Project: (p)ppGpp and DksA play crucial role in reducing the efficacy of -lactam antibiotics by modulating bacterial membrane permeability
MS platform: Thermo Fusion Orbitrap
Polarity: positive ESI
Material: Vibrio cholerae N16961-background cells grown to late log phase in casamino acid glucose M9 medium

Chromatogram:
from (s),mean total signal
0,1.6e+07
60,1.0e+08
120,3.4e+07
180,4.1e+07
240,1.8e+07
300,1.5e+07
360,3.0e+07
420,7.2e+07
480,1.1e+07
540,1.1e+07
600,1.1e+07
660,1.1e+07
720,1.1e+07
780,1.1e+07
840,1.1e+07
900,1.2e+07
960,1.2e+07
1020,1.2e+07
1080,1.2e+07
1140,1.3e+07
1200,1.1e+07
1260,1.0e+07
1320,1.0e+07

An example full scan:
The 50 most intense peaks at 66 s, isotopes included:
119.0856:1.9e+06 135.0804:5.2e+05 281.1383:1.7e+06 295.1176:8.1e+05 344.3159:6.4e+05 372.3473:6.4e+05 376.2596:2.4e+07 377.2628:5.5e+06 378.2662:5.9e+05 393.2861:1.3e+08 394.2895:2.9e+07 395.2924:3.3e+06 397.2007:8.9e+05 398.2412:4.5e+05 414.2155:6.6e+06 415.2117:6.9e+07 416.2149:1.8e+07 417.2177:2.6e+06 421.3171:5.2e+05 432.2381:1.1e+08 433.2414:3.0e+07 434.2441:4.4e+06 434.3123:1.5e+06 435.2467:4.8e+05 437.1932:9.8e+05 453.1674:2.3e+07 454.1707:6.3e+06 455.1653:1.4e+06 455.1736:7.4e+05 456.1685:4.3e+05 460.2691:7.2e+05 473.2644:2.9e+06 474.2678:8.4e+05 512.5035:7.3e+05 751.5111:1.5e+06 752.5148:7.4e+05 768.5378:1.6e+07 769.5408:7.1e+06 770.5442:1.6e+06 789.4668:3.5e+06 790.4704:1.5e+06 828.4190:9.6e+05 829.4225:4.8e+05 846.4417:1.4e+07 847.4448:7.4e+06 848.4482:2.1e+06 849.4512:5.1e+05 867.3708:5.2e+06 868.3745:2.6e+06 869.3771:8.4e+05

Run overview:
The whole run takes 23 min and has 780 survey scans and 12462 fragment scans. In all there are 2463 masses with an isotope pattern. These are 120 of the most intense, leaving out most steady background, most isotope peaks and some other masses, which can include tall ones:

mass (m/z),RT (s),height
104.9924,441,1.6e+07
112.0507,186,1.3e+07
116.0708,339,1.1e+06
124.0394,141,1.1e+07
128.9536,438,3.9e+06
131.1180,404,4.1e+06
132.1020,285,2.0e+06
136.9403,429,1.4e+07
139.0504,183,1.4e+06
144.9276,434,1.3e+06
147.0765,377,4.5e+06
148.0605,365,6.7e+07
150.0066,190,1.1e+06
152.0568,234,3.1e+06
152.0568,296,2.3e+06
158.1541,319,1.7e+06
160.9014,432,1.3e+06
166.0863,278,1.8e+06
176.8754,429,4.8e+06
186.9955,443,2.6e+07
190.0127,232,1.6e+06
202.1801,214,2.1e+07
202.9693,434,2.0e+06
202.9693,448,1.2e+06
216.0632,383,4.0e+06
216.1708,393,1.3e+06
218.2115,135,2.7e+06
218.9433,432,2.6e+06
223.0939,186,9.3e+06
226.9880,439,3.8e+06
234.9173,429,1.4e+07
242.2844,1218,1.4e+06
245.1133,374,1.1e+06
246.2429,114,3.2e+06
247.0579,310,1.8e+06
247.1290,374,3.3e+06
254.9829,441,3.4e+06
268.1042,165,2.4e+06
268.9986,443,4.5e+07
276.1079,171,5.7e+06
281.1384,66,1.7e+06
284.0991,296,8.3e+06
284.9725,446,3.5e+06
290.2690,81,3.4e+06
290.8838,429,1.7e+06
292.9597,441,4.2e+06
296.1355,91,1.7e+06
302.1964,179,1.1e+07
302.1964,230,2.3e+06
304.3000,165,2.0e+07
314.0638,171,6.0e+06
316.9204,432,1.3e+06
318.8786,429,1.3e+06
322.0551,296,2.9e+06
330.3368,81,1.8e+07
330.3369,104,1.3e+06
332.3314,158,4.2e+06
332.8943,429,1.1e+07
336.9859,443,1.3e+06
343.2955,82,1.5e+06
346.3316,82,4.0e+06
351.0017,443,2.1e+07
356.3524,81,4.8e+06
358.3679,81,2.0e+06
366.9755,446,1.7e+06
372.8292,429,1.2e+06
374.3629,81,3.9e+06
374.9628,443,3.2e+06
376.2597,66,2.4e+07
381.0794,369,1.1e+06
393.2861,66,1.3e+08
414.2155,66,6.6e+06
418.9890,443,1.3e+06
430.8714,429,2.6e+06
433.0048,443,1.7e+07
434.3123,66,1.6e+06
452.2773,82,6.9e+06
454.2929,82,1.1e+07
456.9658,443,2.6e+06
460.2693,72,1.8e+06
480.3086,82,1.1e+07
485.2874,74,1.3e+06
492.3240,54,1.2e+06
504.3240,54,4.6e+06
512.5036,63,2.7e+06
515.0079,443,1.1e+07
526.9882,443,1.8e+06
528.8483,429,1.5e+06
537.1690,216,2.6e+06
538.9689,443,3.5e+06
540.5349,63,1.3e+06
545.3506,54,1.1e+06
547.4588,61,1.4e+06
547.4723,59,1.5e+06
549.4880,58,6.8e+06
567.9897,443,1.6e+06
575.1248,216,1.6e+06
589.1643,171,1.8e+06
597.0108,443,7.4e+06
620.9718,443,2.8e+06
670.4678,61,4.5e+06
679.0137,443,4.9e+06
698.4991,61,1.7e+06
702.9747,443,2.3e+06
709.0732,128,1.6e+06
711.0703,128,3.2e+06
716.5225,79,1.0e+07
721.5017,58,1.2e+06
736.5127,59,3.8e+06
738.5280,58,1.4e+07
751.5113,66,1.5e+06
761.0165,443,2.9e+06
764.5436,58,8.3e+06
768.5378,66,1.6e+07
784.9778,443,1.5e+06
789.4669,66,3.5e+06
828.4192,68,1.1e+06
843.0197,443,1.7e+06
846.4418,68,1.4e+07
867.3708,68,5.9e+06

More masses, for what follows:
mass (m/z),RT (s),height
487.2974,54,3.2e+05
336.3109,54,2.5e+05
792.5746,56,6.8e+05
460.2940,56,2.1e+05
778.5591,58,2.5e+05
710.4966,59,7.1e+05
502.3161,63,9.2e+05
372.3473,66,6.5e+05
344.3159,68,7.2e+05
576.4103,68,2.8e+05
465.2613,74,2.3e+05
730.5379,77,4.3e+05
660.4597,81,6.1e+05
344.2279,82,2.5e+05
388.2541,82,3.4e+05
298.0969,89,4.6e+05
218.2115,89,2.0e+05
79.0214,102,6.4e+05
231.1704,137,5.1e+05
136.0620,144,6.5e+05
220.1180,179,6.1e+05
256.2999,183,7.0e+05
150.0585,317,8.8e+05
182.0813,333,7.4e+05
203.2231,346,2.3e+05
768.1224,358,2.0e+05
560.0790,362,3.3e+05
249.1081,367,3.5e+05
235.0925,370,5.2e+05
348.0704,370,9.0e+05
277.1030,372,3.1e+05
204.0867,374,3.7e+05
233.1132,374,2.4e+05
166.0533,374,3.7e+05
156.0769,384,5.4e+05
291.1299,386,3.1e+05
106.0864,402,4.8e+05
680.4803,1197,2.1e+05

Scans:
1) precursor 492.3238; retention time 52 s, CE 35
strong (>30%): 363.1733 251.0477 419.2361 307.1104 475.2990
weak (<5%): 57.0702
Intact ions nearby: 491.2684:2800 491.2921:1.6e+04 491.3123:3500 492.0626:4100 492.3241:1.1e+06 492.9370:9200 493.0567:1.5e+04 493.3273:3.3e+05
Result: [M+NH4]+ of C28H43O4P; best candidate, uncertain: bis(2,4-ditert-butylphenyl) hydrogen phosphate, CC(C)(C)c1ccc(OP(=O)(O)Oc2ccc(C(C)(C)C)cc2C(C)(C)C)c(C(C)(C)C)c1. Confidence 0.64. Class: Organic phosphoric acids and derivatives.
Candidates for C28H43O4P [M+NH4]+, with the chance of each: bis(2,4-ditert-butylphenyl) hydrogen phosphate, CC(C)(C)c1ccc(OP(=O)(O)Oc2ccc(C(C)(C)C)cc2C(C)(C)C)c(C(C)(C)C)c1 (64%); bis(2,6-ditert-butylphenyl) hydrogen phosphate, CC(C)(C)c1cccc(C(C)(C)C)c1OP(=O)(O)Oc1c(C(C)(C)C)cccc1C(C)(C)C (4%); bis(3,5-ditert-butylphenyl) hydrogen phosphate, CC(C)(C)c1cc(OP(=O)(O)Oc2cc(C(C)(C)C)cc(C(C)(C)C)c2)cc(C(C)(C)C)c1 (3%); something else (29%)
Peaks: m/z 475.2990 C28H44O4P+; m/z 419.2361 C24H36O4P+; m/z 363.1733 C20H28O4P+; m/z 307.1104 C16H20O4P+; m/z 251.0477 C12H12O4P+

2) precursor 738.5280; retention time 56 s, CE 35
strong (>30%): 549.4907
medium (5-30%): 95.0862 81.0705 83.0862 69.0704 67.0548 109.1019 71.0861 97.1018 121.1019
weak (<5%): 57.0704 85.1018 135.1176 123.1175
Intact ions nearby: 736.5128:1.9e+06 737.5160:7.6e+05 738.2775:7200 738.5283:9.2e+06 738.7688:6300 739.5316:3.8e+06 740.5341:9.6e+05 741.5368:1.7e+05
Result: Fragments are those of a phosphatidylglycerol (or its isomer BMP). Mass fits PG 32:1, C38H73O10P, as [M+NH4]+. Only the total of carbons and double bonds is known.
Peaks: m/z 549.4907 C35H65O4+; m/z 135.1176 C10H15+; m/z 121.1019 C9H13+; m/z 109.1019 C8H13+; m/z 97.1018 C7H13+; m/z 95.0862 C7H11+; m/z 85.1018 C6H13+; m/z 83.0862 C6H11+; m/z 81.0705 C6H9+; m/z 71.0861 C5H11+; m/z 69.0704 C5H9+; m/z 67.0548 C5H7+; m/z 57.0704 C4H9+

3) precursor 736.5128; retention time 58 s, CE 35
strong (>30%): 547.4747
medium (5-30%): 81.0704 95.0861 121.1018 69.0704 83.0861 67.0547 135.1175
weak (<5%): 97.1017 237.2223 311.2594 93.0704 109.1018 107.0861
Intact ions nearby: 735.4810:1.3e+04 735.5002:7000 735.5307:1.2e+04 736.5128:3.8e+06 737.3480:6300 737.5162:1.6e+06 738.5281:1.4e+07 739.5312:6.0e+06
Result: phosphatidylglycerol (or its isomer BMP); PG 32:2; C38H71O10P; [M+NH4]+. Sum composition; the individual chains are not resolved.
Peaks: m/z 547.4747 C35H63O4+; m/z 311.2594 C19H35O3+; m/z 237.2223 C16H29O+; m/z 135.1175 C10H15+; m/z 121.1018 C9H13+; m/z 109.1018 C8H13+; m/z 97.1017 C7H13+; m/z 95.0861 C7H11+; m/z 93.0704 C7H9+; m/z 83.0861 C6H11+; m/z 81.0704 C6H9+; m/z 69.0704 C5H9+; m/z 67.0547 C5H7+

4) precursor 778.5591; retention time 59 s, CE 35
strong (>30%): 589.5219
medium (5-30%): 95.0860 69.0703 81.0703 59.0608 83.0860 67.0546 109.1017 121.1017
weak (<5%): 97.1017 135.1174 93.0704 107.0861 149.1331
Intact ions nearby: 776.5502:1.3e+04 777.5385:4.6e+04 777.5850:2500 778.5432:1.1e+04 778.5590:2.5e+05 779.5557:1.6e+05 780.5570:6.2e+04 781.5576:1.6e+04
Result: [M+NH4]+ of PG 35:2, C41H77O10P (rule-based lipid annotation). Only the total of carbons and double bonds is known.
Peaks: m/z 589.5219 C38H69O4+; m/z 135.1174 C10H15+; m/z 121.1017 C9H13+; m/z 109.1017 C8H13+; m/z 97.1017 C7H13+; m/z 95.0860 C7H11+; m/z 83.0860 C6H11+; m/z 81.0703 C6H9+; m/z 69.0703 C5H9+; m/z 67.0546 C5H7+

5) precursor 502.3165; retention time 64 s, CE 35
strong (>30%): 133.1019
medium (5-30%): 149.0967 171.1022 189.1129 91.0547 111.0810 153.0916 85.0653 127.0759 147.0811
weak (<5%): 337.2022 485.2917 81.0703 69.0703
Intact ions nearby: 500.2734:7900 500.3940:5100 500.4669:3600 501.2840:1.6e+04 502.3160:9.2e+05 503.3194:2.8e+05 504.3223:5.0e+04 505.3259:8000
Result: [M+NH4]+ of C29H40O6; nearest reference CCCc1ccc(C2OC(C(O)CO)C3OC(c4ccc(CCC)cc4)OC(CCC)C3O2)cc1, or a close isomer. Belongs to Benzenoids > Benzene and substituted derivatives.
Peaks: m/z 485.2917 C29H41O6+; m/z 189.1129 C9H17O4+; m/z 171.1022 C9H15O3+; m/z 153.0916 C9H13O2+; m/z 149.0967 C10H13O+; m/z 147.0811 C10H11O+; m/z 133.1019 C10H13+; m/z 91.0547 C7H7+; m/z 85.0653 C5H9O+

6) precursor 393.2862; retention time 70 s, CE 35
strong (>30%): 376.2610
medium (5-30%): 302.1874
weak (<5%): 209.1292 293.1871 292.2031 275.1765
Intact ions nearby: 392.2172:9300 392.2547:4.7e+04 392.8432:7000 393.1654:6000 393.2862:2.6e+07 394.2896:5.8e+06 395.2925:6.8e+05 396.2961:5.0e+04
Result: [M+NH4]+ of C21H33N3O3; best candidate, uncertain: CC(C)(C)C(=O)Nc1cc(NC(=O)C(C)(C)C)cc(NC(=O)C(C)(C)C)c1. Confidence 0.66. Class: Benzene and substituted derivatives.
Candidates for C21H33N3O3 [M+NH4]+, with the chance of each: CC(C)(C)C(=O)Nc1cc(NC(=O)C(C)(C)C)cc(NC(=O)C(C)(C)C)c1 (66%); N-[3,5-bis(2-methylbutanoylamino)phenyl]-2-methylbutanamide, CCC(C)C(=O)Nc1cc(NC(=O)C(C)CC)cc(NC(=O)C(C)CC)c1 (5%); something else (29%)
Peaks: m/z 376.2610 C21H34N3O3+; m/z 293.1871 C16H25N2O3+; m/z 209.1292 C11H17N2O2+

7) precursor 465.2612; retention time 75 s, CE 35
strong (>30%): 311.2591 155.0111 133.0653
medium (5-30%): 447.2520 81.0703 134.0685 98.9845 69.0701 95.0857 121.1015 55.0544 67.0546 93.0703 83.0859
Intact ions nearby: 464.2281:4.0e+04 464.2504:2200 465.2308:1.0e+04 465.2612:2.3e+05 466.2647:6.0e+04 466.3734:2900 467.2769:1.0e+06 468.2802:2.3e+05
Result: Likely the lipid LPG 16:1 (C22H43O9P, [M+H-H2O]+). Another ion of the same compound would help confirm this. Confidence 0.87.
Peaks: m/z 447.2520 C22H40O7P+; m/z 311.2591 C19H35O3+; m/z 155.0111 C3H8O5P+; m/z 133.0653 C9H9O+; m/z 121.1015 C9H13+; m/z 98.9845 H4O4P+; m/z 95.0857 C7H11+; m/z 93.0703 C7H9+; m/z 83.0859 C6H11+; m/z 81.0703 C6H9+; m/z 69.0701 C5H9+; m/z 67.0546 C5H7+; m/z 55.0544 C4H7+

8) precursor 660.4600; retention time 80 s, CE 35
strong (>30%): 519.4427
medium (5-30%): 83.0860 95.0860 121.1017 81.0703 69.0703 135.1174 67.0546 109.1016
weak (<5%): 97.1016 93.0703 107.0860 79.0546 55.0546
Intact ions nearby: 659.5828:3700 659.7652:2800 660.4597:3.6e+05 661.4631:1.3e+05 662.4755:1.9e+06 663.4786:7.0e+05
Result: Level 3: PE 30:2 | C35H66NO8P | [M+H]+.
Peaks: m/z 519.4427 C33H59O4+; m/z 135.1174 C10H15+; m/z 121.1017 C9H13+; m/z 109.1016 C8H13+; m/z 97.1016 C7H13+; m/z 95.0860 C7H11+; m/z 93.0703 C7H9+; m/z 83.0860 C6H11+; m/z 81.0703 C6H9+; m/z 69.0703 C5H9+; m/z 67.0546 C5H7+

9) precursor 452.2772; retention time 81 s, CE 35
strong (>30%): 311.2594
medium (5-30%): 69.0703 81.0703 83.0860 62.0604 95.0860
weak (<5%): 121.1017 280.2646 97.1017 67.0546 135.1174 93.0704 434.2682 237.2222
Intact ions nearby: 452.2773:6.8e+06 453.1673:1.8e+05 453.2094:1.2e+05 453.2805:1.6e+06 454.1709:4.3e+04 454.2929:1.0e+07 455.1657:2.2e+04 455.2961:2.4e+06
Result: Level 3: LPE 16:1 | C21H42NO7P | [M+H]+.
Peaks: m/z 311.2594 C19H35O3+; m/z 280.2646 C18H34NO+; m/z 121.1017 C9H13+; m/z 97.1017 C7H13+; m/z 95.0860 C7H11+; m/z 83.0860 C6H11+; m/z 81.0703 C6H9+; m/z 69.0703 C5H9+; m/z 67.0546 C5H7+; m/z 62.0604 C2H8NO+

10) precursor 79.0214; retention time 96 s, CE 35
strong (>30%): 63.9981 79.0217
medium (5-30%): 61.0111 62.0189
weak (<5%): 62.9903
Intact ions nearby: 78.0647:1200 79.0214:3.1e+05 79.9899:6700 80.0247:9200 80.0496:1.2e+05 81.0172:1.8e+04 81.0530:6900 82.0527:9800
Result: [M+H]+ of C2H6OS; probably Dimethyl sulfoxide, C[S+](C)[O-] or a near isomer. Confidence 0.87.
Candidates for C2H6OS [M+H]+, with the chance of each: Dimethyl sulfoxide, C[S+](C)[O-] (45%); something else (55%)
Peaks: m/z 79.0217 C2H7OS+ precursor; m/z 62.9903 CH3OS+; m/z 61.0111 C2H5S+

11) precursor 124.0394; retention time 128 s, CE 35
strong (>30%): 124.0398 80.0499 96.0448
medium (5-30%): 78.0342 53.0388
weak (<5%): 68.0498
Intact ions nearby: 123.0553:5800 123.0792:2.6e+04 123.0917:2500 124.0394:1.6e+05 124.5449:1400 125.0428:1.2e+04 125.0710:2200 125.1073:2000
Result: C6H5NO2, seen as [M+H]+. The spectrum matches nicotinic acid, O=C(O)c1cccnc1 (MSI level 2). The isomer Isonicotinic acid (O=C(O)c1ccncc1) fits about as well.
Peaks: m/z 124.0398 C6H6NO2+ precursor; m/z 96.0448 C5H6NO+; m/z 80.0499 C5H6N+; m/z 78.0342 C5H4N+; m/z 68.0498 C4H6N+; m/z 53.0388 C4H5+

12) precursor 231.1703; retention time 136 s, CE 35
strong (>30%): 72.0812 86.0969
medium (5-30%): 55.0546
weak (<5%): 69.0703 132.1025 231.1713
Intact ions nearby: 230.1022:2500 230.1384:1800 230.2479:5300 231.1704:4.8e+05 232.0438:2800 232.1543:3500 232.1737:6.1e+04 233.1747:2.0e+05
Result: Putatively ValylIsoleucine (C11H22N2O3, [M+H]+): CCC(C)C(NC(=O)C(N)C(C)C)C(=O)O No standard was run, so an isomer is possible. Compound class: Organic acids and derivatives / Carboxylic acids and derivatives.
Peaks: m/z 231.1713 C11H23N2O3+ precursor; m/z 132.1025 C6H14NO2+; m/z 86.0969 C5H12N+; m/z 72.0812 C4H10N+; m/z 55.0546 C4H7+

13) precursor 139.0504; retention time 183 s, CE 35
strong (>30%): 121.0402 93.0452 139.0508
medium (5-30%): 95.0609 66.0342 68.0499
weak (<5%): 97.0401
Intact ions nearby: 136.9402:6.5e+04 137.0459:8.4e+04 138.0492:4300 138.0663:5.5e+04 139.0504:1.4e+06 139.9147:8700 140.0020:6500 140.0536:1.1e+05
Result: Urocanic acid, C6H6N2O2, [M+H]+, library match (level 2). SMILES O=C(O)C=Cc1c[nH]cn1. (Azoles).
Peaks: m/z 139.0508 C6H7N2O2+ precursor; m/z 121.0402 C6H5N2O+; m/z 97.0401 C4H5N2O+; m/z 95.0609 C5H7N2+; m/z 93.0452 C5H5N2+; m/z 68.0499 C4H6N+; m/z 66.0342 C4H4N+

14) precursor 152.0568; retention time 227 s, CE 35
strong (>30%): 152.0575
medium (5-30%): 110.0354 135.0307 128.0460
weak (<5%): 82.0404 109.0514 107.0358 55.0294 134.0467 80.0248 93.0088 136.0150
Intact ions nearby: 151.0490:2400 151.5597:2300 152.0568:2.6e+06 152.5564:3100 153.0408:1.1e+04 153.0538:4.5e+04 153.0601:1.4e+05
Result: Putatively guanine (C5H5N5O, [M+H]+): Nc1nc2nc[nH]c2c(=O)[nH]1.
Peaks: m/z 152.0575 C5H6N5O+ precursor; m/z 135.0307 C5H3N4O+; m/z 134.0467 C5H4N5+; m/z 110.0354 C4H4N3O+; m/z 109.0514 C4H5N4+

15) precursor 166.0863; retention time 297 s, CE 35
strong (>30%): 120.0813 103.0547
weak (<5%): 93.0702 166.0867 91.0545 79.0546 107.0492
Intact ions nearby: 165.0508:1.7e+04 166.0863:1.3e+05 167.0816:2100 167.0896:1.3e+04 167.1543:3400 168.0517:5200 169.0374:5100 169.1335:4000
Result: [M+H]+, C9H11NO2, NC(Cc1ccccc1)C(=O)O, Phenylalanine [level 2].
Peaks: m/z 166.0867 C9H12NO2+ precursor; m/z 120.0813 C8H10N+ phenylalanine immonium; m/z 107.0492 C7H7O+; m/z 103.0547 C8H7+; m/z 93.0702 C7H9+ from *Cc1ccccc1; m/z 91.0545 C7H7+ benzyl/tropylium; m/z 79.0546 C6H7+ from *c1ccccc1

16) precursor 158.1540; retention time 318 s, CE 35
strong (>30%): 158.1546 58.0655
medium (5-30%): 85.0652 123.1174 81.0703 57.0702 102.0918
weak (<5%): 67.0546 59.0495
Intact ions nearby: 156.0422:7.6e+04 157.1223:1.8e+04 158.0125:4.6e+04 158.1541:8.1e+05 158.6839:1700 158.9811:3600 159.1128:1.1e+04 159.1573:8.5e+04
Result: [M+H]+ of C9H19NO, probably 2,2,6,6-Tetramethyl-4-piperidinol, CC1(C)CC(O)CC(C)(C)N1. Confidence 0.76.
Candidates for C9H19NO [M+H]+, with the chance of each: 2,2,6,6-Tetramethyl-4-piperidinol, CC1(C)CC(O)CC(C)(C)N1 (76%); something else (24%)
Peaks: m/z 158.1546 C9H20NO+ precursor; m/z 123.1174 C9H15+; m/z 102.0918 C5H12NO+; m/z 85.0652 C5H9O+; m/z 81.0703 C6H9+; m/z 67.0546 C5H7+; m/z 58.0655 C3H8N+; m/z 57.0702 C4H9+

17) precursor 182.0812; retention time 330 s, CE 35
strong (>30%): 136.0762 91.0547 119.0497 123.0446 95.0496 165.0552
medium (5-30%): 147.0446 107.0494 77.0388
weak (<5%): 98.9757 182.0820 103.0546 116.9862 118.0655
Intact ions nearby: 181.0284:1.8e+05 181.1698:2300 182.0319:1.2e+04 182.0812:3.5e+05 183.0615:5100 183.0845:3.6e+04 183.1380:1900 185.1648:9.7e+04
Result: [M+H]+ of Tyrosine (C9H11NO3); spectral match. NC(Cc1ccc(O)cc1)C(=O)O. Belongs to Organic acids and derivatives / Carboxylic acids and derivatives.
Peaks: m/z 182.0820 C9H12NO3+ precursor; m/z 165.0552 C9H9O3+; m/z 147.0446 C9H7O2+; m/z 136.0762 C8H10NO+ tyrosine immonium; m/z 123.0446 C7H7O2+; m/z 119.0497 C8H7O+; m/z 118.0655 C8H8N+; m/z 107.0494 C7H7O+ hydroxybenzyl; m/z 103.0546 C8H7+; m/z 95.0496 C6H7O+ from *c1ccc(O)cc1; m/z 91.0547 C7H7+ benzyl/tropylium

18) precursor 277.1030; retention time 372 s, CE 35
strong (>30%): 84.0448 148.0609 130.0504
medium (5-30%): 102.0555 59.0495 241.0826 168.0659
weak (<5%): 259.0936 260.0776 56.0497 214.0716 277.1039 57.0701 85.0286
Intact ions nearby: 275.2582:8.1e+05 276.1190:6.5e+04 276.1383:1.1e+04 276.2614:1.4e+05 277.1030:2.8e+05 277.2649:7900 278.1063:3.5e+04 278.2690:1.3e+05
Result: Level 2: .gamma.-Glutamyl-L-glutamic Acid | C10H16N2O7 | [M+H]+ | NC(CCC(=O)NC(CCC(=O)O)C(=O)O)C(=O)O Regioisomers cannot be ruled out by MS2. Class: Organic acids and derivatives > Carboxylic acids and derivatives.
Peaks: m/z 277.1039 C10H17N2O7+ precursor; m/z 260.0776 C10H14NO7+; m/z 259.0936 C10H15N2O6+; m/z 241.0826 C10H13N2O5+; m/z 214.0716 C9H12NO5+; m/z 168.0659 C8H10NO3+; m/z 148.0609 C5H10NO4+ from *NC(CCC(=O)O)C(=O)O; m/z 130.0504 C5H8NO3+ from *C(=O)CCC(N)C(=O)O; m/z 102.0555 C4H8NO2+ from *CCC(N)C(=O)O; m/z 85.0286 C4H5O2+; m/z 84.0448 C4H6NO+; m/z 56.0497 C3H6N+

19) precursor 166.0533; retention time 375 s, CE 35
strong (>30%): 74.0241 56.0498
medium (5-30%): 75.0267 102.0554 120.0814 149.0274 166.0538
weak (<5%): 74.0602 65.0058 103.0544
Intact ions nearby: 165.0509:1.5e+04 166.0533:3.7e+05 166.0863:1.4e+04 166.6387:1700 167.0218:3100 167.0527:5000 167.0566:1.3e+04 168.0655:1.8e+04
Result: C5H11NO3S, seen as [M+H]+. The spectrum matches Methionine sulfoxide, CS(=O)CCC(N)C(=O)O (MSI level 2). A positional isomer or stereoisomer could give the same spectrum.
Peaks: m/z 166.0538 C5H12NO3S+ precursor; m/z 149.0274 C5H9O3S+; m/z 102.0554 C4H8NO2+ from *CCC(N)C(=O)O; m/z 74.0602 C3H8NO+; m/z 74.0241 C2H4NO2+; m/z 56.0498 C3H6N+

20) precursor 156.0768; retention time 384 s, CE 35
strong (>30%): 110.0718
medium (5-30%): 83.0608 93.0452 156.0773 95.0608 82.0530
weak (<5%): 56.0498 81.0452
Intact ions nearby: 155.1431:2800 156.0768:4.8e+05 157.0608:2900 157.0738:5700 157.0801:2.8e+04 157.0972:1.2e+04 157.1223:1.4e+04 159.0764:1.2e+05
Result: [M+H]+ of histidine (C6H9N3O2); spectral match. NC(Cc1cnc[nH]1)C(=O)O.
Peaks: m/z 156.0773 C6H10N3O2+ precursor; m/z 110.0718 C5H8N3+ histidine immonium; m/z 95.0608 C5H7N2+; m/z 93.0452 C5H5N2+; m/z 83.0608 C4H7N2+ from *Cc1cnc[nH]1; m/z 81.0452 C4H5N2+ from *Cc1cnc[nH]1; m/z 56.0498 C3H6N+

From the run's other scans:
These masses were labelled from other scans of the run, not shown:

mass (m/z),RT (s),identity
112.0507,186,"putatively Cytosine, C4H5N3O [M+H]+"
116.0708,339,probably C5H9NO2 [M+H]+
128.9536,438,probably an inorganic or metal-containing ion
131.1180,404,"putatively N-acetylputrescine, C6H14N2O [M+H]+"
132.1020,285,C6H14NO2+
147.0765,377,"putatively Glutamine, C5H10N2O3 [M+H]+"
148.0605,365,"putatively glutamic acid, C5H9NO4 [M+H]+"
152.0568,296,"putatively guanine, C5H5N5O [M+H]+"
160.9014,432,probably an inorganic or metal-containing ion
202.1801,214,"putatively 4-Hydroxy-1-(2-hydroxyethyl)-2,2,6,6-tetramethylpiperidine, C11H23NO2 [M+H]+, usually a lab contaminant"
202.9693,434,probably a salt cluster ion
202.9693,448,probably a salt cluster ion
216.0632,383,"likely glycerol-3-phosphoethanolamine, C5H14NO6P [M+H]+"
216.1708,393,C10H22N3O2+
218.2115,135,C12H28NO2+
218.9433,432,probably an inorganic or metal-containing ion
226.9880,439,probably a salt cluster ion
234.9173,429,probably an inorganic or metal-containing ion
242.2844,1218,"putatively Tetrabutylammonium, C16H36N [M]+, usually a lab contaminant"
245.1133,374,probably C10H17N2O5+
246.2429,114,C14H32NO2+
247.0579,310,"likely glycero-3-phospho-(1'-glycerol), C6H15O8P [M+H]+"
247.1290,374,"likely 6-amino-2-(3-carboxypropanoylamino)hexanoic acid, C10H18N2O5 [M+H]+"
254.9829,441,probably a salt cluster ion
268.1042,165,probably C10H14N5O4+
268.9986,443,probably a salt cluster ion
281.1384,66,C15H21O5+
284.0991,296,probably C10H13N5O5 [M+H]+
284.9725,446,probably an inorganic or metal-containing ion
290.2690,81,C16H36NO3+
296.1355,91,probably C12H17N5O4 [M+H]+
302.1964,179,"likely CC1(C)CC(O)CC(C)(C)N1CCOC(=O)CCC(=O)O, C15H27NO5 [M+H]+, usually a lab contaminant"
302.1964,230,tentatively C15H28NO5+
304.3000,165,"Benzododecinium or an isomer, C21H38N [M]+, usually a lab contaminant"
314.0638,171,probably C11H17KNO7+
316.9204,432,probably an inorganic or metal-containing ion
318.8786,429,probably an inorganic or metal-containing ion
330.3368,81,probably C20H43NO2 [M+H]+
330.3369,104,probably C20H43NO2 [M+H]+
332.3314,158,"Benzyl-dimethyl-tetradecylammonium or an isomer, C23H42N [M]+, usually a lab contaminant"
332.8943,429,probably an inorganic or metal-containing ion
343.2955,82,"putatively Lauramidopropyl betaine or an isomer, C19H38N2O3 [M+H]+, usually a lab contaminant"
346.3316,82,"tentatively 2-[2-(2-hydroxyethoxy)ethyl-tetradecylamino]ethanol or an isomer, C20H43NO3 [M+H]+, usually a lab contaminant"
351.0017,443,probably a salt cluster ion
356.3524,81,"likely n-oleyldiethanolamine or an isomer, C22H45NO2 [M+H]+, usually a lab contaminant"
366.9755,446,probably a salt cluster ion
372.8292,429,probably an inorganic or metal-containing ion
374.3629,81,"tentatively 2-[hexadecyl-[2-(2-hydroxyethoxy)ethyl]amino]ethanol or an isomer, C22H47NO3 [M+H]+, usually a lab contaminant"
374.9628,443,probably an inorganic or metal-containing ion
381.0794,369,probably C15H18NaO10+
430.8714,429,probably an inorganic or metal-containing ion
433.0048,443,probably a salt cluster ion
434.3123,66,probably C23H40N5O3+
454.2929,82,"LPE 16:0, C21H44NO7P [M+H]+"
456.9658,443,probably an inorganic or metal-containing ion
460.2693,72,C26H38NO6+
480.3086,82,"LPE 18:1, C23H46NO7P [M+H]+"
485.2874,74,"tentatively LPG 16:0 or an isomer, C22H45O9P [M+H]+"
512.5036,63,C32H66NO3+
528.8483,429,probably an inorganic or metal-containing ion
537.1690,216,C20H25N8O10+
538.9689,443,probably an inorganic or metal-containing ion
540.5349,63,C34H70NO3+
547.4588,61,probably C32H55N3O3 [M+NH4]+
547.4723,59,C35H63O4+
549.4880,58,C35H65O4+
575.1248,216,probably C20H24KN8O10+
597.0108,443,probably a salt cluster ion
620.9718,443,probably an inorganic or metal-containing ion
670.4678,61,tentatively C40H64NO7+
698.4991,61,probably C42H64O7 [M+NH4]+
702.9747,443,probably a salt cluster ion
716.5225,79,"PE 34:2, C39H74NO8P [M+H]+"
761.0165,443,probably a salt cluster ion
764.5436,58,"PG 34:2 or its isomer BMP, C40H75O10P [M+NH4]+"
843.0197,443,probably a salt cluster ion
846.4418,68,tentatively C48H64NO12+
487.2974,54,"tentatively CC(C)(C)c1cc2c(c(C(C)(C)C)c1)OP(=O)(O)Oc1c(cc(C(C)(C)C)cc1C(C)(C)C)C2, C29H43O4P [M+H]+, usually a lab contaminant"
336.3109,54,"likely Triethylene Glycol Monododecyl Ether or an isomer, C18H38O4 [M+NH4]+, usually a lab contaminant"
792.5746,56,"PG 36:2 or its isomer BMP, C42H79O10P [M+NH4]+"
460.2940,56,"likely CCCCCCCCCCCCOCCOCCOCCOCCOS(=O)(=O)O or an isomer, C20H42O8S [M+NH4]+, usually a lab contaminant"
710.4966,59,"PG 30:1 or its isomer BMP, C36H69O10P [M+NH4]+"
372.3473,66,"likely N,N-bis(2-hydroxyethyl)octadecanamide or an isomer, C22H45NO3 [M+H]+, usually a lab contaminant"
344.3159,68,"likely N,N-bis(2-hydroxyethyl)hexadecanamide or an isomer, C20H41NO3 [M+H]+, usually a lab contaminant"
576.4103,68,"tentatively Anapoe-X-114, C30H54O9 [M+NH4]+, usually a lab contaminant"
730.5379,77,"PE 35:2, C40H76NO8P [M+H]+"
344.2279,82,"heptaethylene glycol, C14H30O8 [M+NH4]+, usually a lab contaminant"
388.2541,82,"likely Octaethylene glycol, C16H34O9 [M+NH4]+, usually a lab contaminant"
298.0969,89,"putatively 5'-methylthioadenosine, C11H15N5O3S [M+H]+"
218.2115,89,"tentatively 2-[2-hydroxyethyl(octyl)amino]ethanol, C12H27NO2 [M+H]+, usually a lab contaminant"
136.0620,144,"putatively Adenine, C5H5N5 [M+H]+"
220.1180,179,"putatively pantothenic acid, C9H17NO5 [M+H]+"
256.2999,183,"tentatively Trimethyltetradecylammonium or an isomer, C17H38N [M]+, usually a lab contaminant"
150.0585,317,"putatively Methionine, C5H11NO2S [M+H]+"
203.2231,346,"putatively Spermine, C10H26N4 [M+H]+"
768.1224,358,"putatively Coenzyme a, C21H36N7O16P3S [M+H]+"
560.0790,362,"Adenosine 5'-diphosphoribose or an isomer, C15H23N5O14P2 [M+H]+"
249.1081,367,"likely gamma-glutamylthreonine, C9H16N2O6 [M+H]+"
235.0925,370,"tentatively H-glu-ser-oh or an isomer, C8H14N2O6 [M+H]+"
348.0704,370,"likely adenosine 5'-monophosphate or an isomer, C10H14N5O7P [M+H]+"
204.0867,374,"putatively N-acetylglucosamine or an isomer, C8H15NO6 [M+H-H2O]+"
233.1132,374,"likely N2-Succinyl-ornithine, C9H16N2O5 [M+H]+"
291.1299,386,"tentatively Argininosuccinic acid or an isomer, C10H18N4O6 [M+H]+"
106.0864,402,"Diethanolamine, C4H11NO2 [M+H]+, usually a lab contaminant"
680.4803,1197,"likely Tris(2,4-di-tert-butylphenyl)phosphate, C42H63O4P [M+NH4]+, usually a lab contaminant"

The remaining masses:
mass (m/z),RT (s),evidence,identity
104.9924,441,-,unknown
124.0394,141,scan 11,"putatively nicotinic acid or an isomer, C6H5NO2 [M+H]+"
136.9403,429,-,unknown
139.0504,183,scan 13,"putatively Urocanic acid, C6H6N2O2 [M+H]+"
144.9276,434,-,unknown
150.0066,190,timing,probably [M+K]+ of the molecule that gives 112.0507 (putatively Cytosine)
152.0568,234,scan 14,"putatively guanine, C5H5N5O [M+H]+"
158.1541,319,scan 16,"likely 2,2,6,6-Tetramethyl-4-piperidinol, C9H19NO [M+H]+, usually a lab contaminant"
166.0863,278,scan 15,"putatively Phenylalanine, C9H11NO2 [M+H]+"
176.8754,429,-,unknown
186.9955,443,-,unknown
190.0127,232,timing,probably [M+K]+ of the molecule that gives 152.0568 (putatively guanine)
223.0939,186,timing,probably [2M+H]+ of the molecule that gives 112.0507 (putatively Cytosine)
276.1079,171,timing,probably [M+H]+ of the molecule that gives 314.0638 (C11H17NO7)
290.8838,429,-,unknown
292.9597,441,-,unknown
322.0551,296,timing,probably [M+K]+ of the molecule that gives 284.0991 (C10H13N5O5)
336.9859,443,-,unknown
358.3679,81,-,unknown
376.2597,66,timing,"probably [M+H]+ of the molecule that gives 393.2861 (C21H33N3O3), usually a lab contaminant"
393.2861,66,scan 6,"tentatively CC(C)(C)C(=O)Nc1cc(NC(=O)C(C)(C)C)cc(NC(=O)C(C)(C)C)c1, C21H33N3O3 [M+NH4]+, usually a lab contaminant"
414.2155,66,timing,"probably [M+K]+ of the molecule that gives 393.2861 (C21H33N3O3), usually a lab contaminant"
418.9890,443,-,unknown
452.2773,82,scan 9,"LPE 16:1, C21H42NO7P [M+H]+, though it lies in a PEG-type series"
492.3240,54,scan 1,"tentatively bis(2,4-ditert-butylphenyl) hydrogen phosphate, C28H43O4P [M+NH4]+, usually a lab contaminant"
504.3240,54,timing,"probably [M+NH4]+ of the molecule that gives 487.2974 (C29H43O4P), usually a lab contaminant"
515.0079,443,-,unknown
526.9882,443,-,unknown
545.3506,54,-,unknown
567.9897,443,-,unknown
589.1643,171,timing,probably [2M+K]+ of the molecule that gives 314.0638 (C11H17NO7)
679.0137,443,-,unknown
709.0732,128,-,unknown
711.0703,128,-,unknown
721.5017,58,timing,probably [M+H]+ of the molecule that gives 738.5280 (PG 32:1 or its isomer BMP)
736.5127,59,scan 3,"PG 32:2 or its isomer BMP, C38H71O10P [M+NH4]+"
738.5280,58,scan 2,"PG 32:1 or its isomer BMP, C38H73O10P [M+NH4]+"
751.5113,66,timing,"probably [2M+H]+ of the molecule that gives 393.2861 (C21H33N3O3), usually a lab contaminant"
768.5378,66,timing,"probably [2M+NH4]+ of the molecule that gives 393.2861 (C21H33N3O3), usually a lab contaminant"
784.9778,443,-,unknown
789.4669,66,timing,"probably [2M+K]+ of the molecule that gives 393.2861 (C21H33N3O3), usually a lab contaminant"
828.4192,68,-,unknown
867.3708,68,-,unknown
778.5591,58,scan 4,"PG 35:2 or its isomer BMP, C41H77O10P [M+NH4]+"
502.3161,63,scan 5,"tentatively CCCc1ccc(C2OC(C(O)CO)C3OC(c4ccc(CCC)cc4)OC(CCC)C3O2)cc1 or an isomer, C29H40O6 [M+NH4]+"
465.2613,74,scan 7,"likely LPG 16:1, C22H43O9P [M+H-H2O]+, though it lies in a PEG-type series"
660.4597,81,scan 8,"PE 30:2, C35H66NO8P [M+H]+"
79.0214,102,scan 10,"likely Dimethyl sulfoxide or an isomer, C2H6OS [M+H]+, usually a lab contaminant"
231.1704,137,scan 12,"putatively ValylIsoleucine or an isomer, C11H22N2O3 [M+H]+"
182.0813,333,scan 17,"putatively Tyrosine, C9H11NO3 [M+H]+"
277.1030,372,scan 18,"putatively .gamma.-Glutamyl-L-glutamic Acid, C10H16N2O7 [M+H]+"
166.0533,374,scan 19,"putatively Methionine sulfoxide, C5H11NO3S [M+H]+"
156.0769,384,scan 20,"putatively histidine, C6H9N3O2 [M+H]+"

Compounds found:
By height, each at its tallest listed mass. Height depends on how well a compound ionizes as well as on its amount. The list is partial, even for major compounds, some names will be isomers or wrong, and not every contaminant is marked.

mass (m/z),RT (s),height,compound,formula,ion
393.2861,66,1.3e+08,"tentatively CC(C)(C)C(=O)Nc1cc(NC(=O)C(C)(C)C)cc(NC(=O)C(C)(C)C)c1, usually a lab contaminant",C21H33N3O3,[M+NH4]+
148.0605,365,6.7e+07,putatively glutamic acid,C5H9NO4,[M+H]+
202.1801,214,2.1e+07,"putatively 4-Hydroxy-1-(2-hydroxyethyl)-2,2,6,6-tetramethylpiperidine, usually a lab contaminant",C11H23NO2,[M+H]+
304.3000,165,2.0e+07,"Benzododecinium or an isomer, usually a lab contaminant",C21H38N,[M]+
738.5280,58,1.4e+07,PG 32:1 or its isomer BMP,C38H73O10P,[M+NH4]+
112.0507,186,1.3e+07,putatively Cytosine,C4H5N3O,[M+H]+
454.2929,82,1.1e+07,LPE 16:0,C21H44NO7P,[M+H]+
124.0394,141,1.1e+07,putatively nicotinic acid or an isomer,C6H5NO2,[M+H]+
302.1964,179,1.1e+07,"likely CC1(C)CC(O)CC(C)(C)N1CCOC(=O)CCC(=O)O, usually a lab contaminant",C15H27NO5,[M+H]+
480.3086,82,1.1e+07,LPE 18:1,C23H46NO7P,[M+H]+
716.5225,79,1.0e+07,PE 34:2,C39H74NO8P,[M+H]+
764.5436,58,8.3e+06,PG 34:2 or its isomer BMP,C40H75O10P,[M+NH4]+
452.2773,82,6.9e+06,LPE 16:1,C21H42NO7P,[M+H]+
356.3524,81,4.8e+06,"likely n-oleyldiethanolamine or an isomer, usually a lab contaminant",C22H45NO2,[M+H]+
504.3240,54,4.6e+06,"tentatively CC(C)(C)c1cc2c(c(C(C)(C)C)c1)OP(=O)(O)Oc1c(cc(C(C)(C)C)cc1C(C)(C)C)C2, usually a lab contaminant",C29H43O4P,probably [M+NH4]+
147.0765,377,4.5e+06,putatively Glutamine,C5H10N2O3,[M+H]+
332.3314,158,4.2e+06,"Benzyl-dimethyl-tetradecylammonium or an isomer, usually a lab contaminant",C23H42N,[M]+
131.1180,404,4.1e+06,putatively N-acetylputrescine,C6H14N2O,[M+H]+
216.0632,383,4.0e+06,likely glycerol-3-phosphoethanolamine,C5H14NO6P,[M+H]+
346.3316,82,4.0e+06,"tentatively 2-[2-(2-hydroxyethoxy)ethyl-tetradecylamino]ethanol or an isomer, usually a lab contaminant",C20H43NO3,[M+H]+
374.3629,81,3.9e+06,"tentatively 2-[hexadecyl-[2-(2-hydroxyethoxy)ethyl]amino]ethanol or an isomer, usually a lab contaminant",C22H47NO3,[M+H]+
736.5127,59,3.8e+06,PG 32:2 or its isomer BMP,C38H71O10P,[M+NH4]+
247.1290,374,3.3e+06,likely 6-amino-2-(3-carboxypropanoylamino)hexanoic acid,C10H18N2O5,[M+H]+
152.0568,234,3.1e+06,putatively guanine,C5H5N5O,[M+H]+
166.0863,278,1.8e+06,putatively Phenylalanine,C9H11NO2,[M+H]+
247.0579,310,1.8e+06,likely glycero-3-phospho-(1'-glycerol),C6H15O8P,[M+H]+
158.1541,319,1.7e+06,"likely 2,2,6,6-Tetramethyl-4-piperidinol, usually a lab contaminant",C9H19NO,[M+H]+
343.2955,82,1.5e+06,"putatively Lauramidopropyl betaine or an isomer, usually a lab contaminant",C19H38N2O3,[M+H]+
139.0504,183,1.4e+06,putatively Urocanic acid,C6H6N2O2,[M+H]+
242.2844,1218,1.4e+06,"putatively Tetrabutylammonium, usually a lab contaminant",C16H36N,[M]+
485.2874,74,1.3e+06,tentatively LPG 16:0 or an isomer,C22H45O9P,[M+H]+
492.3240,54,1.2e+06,"tentatively bis(2,4-ditert-butylphenyl) hydrogen phosphate, usually a lab contaminant",C28H43O4P,[M+NH4]+
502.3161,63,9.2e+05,tentatively CCCc1ccc(C2OC(C(O)CO)C3OC(c4ccc(CCC)cc4)OC(CCC)C3O2)cc1 or an isomer,C29H40O6,[M+NH4]+
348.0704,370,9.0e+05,likely adenosine 5'-monophosphate or an isomer,C10H14N5O7P,[M+H]+
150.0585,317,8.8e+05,putatively Methionine,C5H11NO2S,[M+H]+
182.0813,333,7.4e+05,putatively Tyrosine,C9H11NO3,[M+H]+
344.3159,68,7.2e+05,"likely N,N-bis(2-hydroxyethyl)hexadecanamide or an isomer, usually a lab contaminant",C20H41NO3,[M+H]+
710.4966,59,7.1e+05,PG 30:1 or its isomer BMP,C36H69O10P,[M+NH4]+
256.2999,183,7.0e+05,"tentatively Trimethyltetradecylammonium or an isomer, usually a lab contaminant",C17H38N,[M]+
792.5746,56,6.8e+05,PG 36:2 or its isomer BMP,C42H79O10P,[M+NH4]+
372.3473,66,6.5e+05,"likely N,N-bis(2-hydroxyethyl)octadecanamide or an isomer, usually a lab contaminant",C22H45NO3,[M+H]+
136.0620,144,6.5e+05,putatively Adenine,C5H5N5,[M+H]+
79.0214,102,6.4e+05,"likely Dimethyl sulfoxide or an isomer, usually a lab contaminant",C2H6OS,[M+H]+
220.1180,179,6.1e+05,putatively pantothenic acid,C9H17NO5,[M+H]+
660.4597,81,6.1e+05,PE 30:2,C35H66NO8P,[M+H]+
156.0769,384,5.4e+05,putatively histidine,C6H9N3O2,[M+H]+
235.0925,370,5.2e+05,tentatively H-glu-ser-oh or an isomer,C8H14N2O6,[M+H]+
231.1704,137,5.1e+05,putatively ValylIsoleucine or an isomer,C11H22N2O3,[M+H]+
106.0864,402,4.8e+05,"Diethanolamine, usually a lab contaminant",C4H11NO2,[M+H]+
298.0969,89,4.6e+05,putatively 5'-methylthioadenosine,C11H15N5O3S,[M+H]+
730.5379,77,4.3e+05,PE 35:2,C40H76NO8P,[M+H]+
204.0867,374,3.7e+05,putatively N-acetylglucosamine or an isomer,C8H15NO6,[M+H-H2O]+
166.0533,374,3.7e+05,putatively Methionine sulfoxide,C5H11NO3S,[M+H]+
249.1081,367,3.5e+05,likely gamma-glutamylthreonine,C9H16N2O6,[M+H]+
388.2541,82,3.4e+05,"likely Octaethylene glycol, usually a lab contaminant",C16H34O9,[M+NH4]+
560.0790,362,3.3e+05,Adenosine 5'-diphosphoribose or an isomer,C15H23N5O14P2,[M+H]+
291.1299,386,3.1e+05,tentatively Argininosuccinic acid or an isomer,C10H18N4O6,[M+H]+
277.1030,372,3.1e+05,putatively .gamma.-Glutamyl-L-glutamic Acid,C10H16N2O7,[M+H]+
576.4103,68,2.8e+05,"tentatively Anapoe-X-114, usually a lab contaminant",C30H54O9,[M+NH4]+
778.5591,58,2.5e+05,PG 35:2 or its isomer BMP,C41H77O10P,[M+NH4]+
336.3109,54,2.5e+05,"likely Triethylene Glycol Monododecyl Ether or an isomer, usually a lab contaminant",C18H38O4,[M+NH4]+
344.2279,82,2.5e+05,"heptaethylene glycol, usually a lab contaminant",C14H30O8,[M+NH4]+
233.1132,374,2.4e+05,likely N2-Succinyl-ornithine,C9H16N2O5,[M+H]+
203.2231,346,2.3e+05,putatively Spermine,C10H26N4,[M+H]+
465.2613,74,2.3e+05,likely LPG 16:1,C22H43O9P,[M+H-H2O]+
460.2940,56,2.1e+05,"likely CCCCCCCCCCCCOCCOCCOCCOCCOS(=O)(=O)O or an isomer, usually a lab contaminant",C20H42O8S,[M+NH4]+
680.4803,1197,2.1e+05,"likely Tris(2,4-di-tert-butylphenyl)phosphate, usually a lab contaminant",C42H63O4P,[M+NH4]+
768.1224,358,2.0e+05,putatively Coenzyme a,C21H36N7O16P3S,[M+H]+
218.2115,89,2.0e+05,"tentatively 2-[2-hydroxyethyl(octyl)amino]ethanol, usually a lab contaminant",C12H27NO2,[M+H]+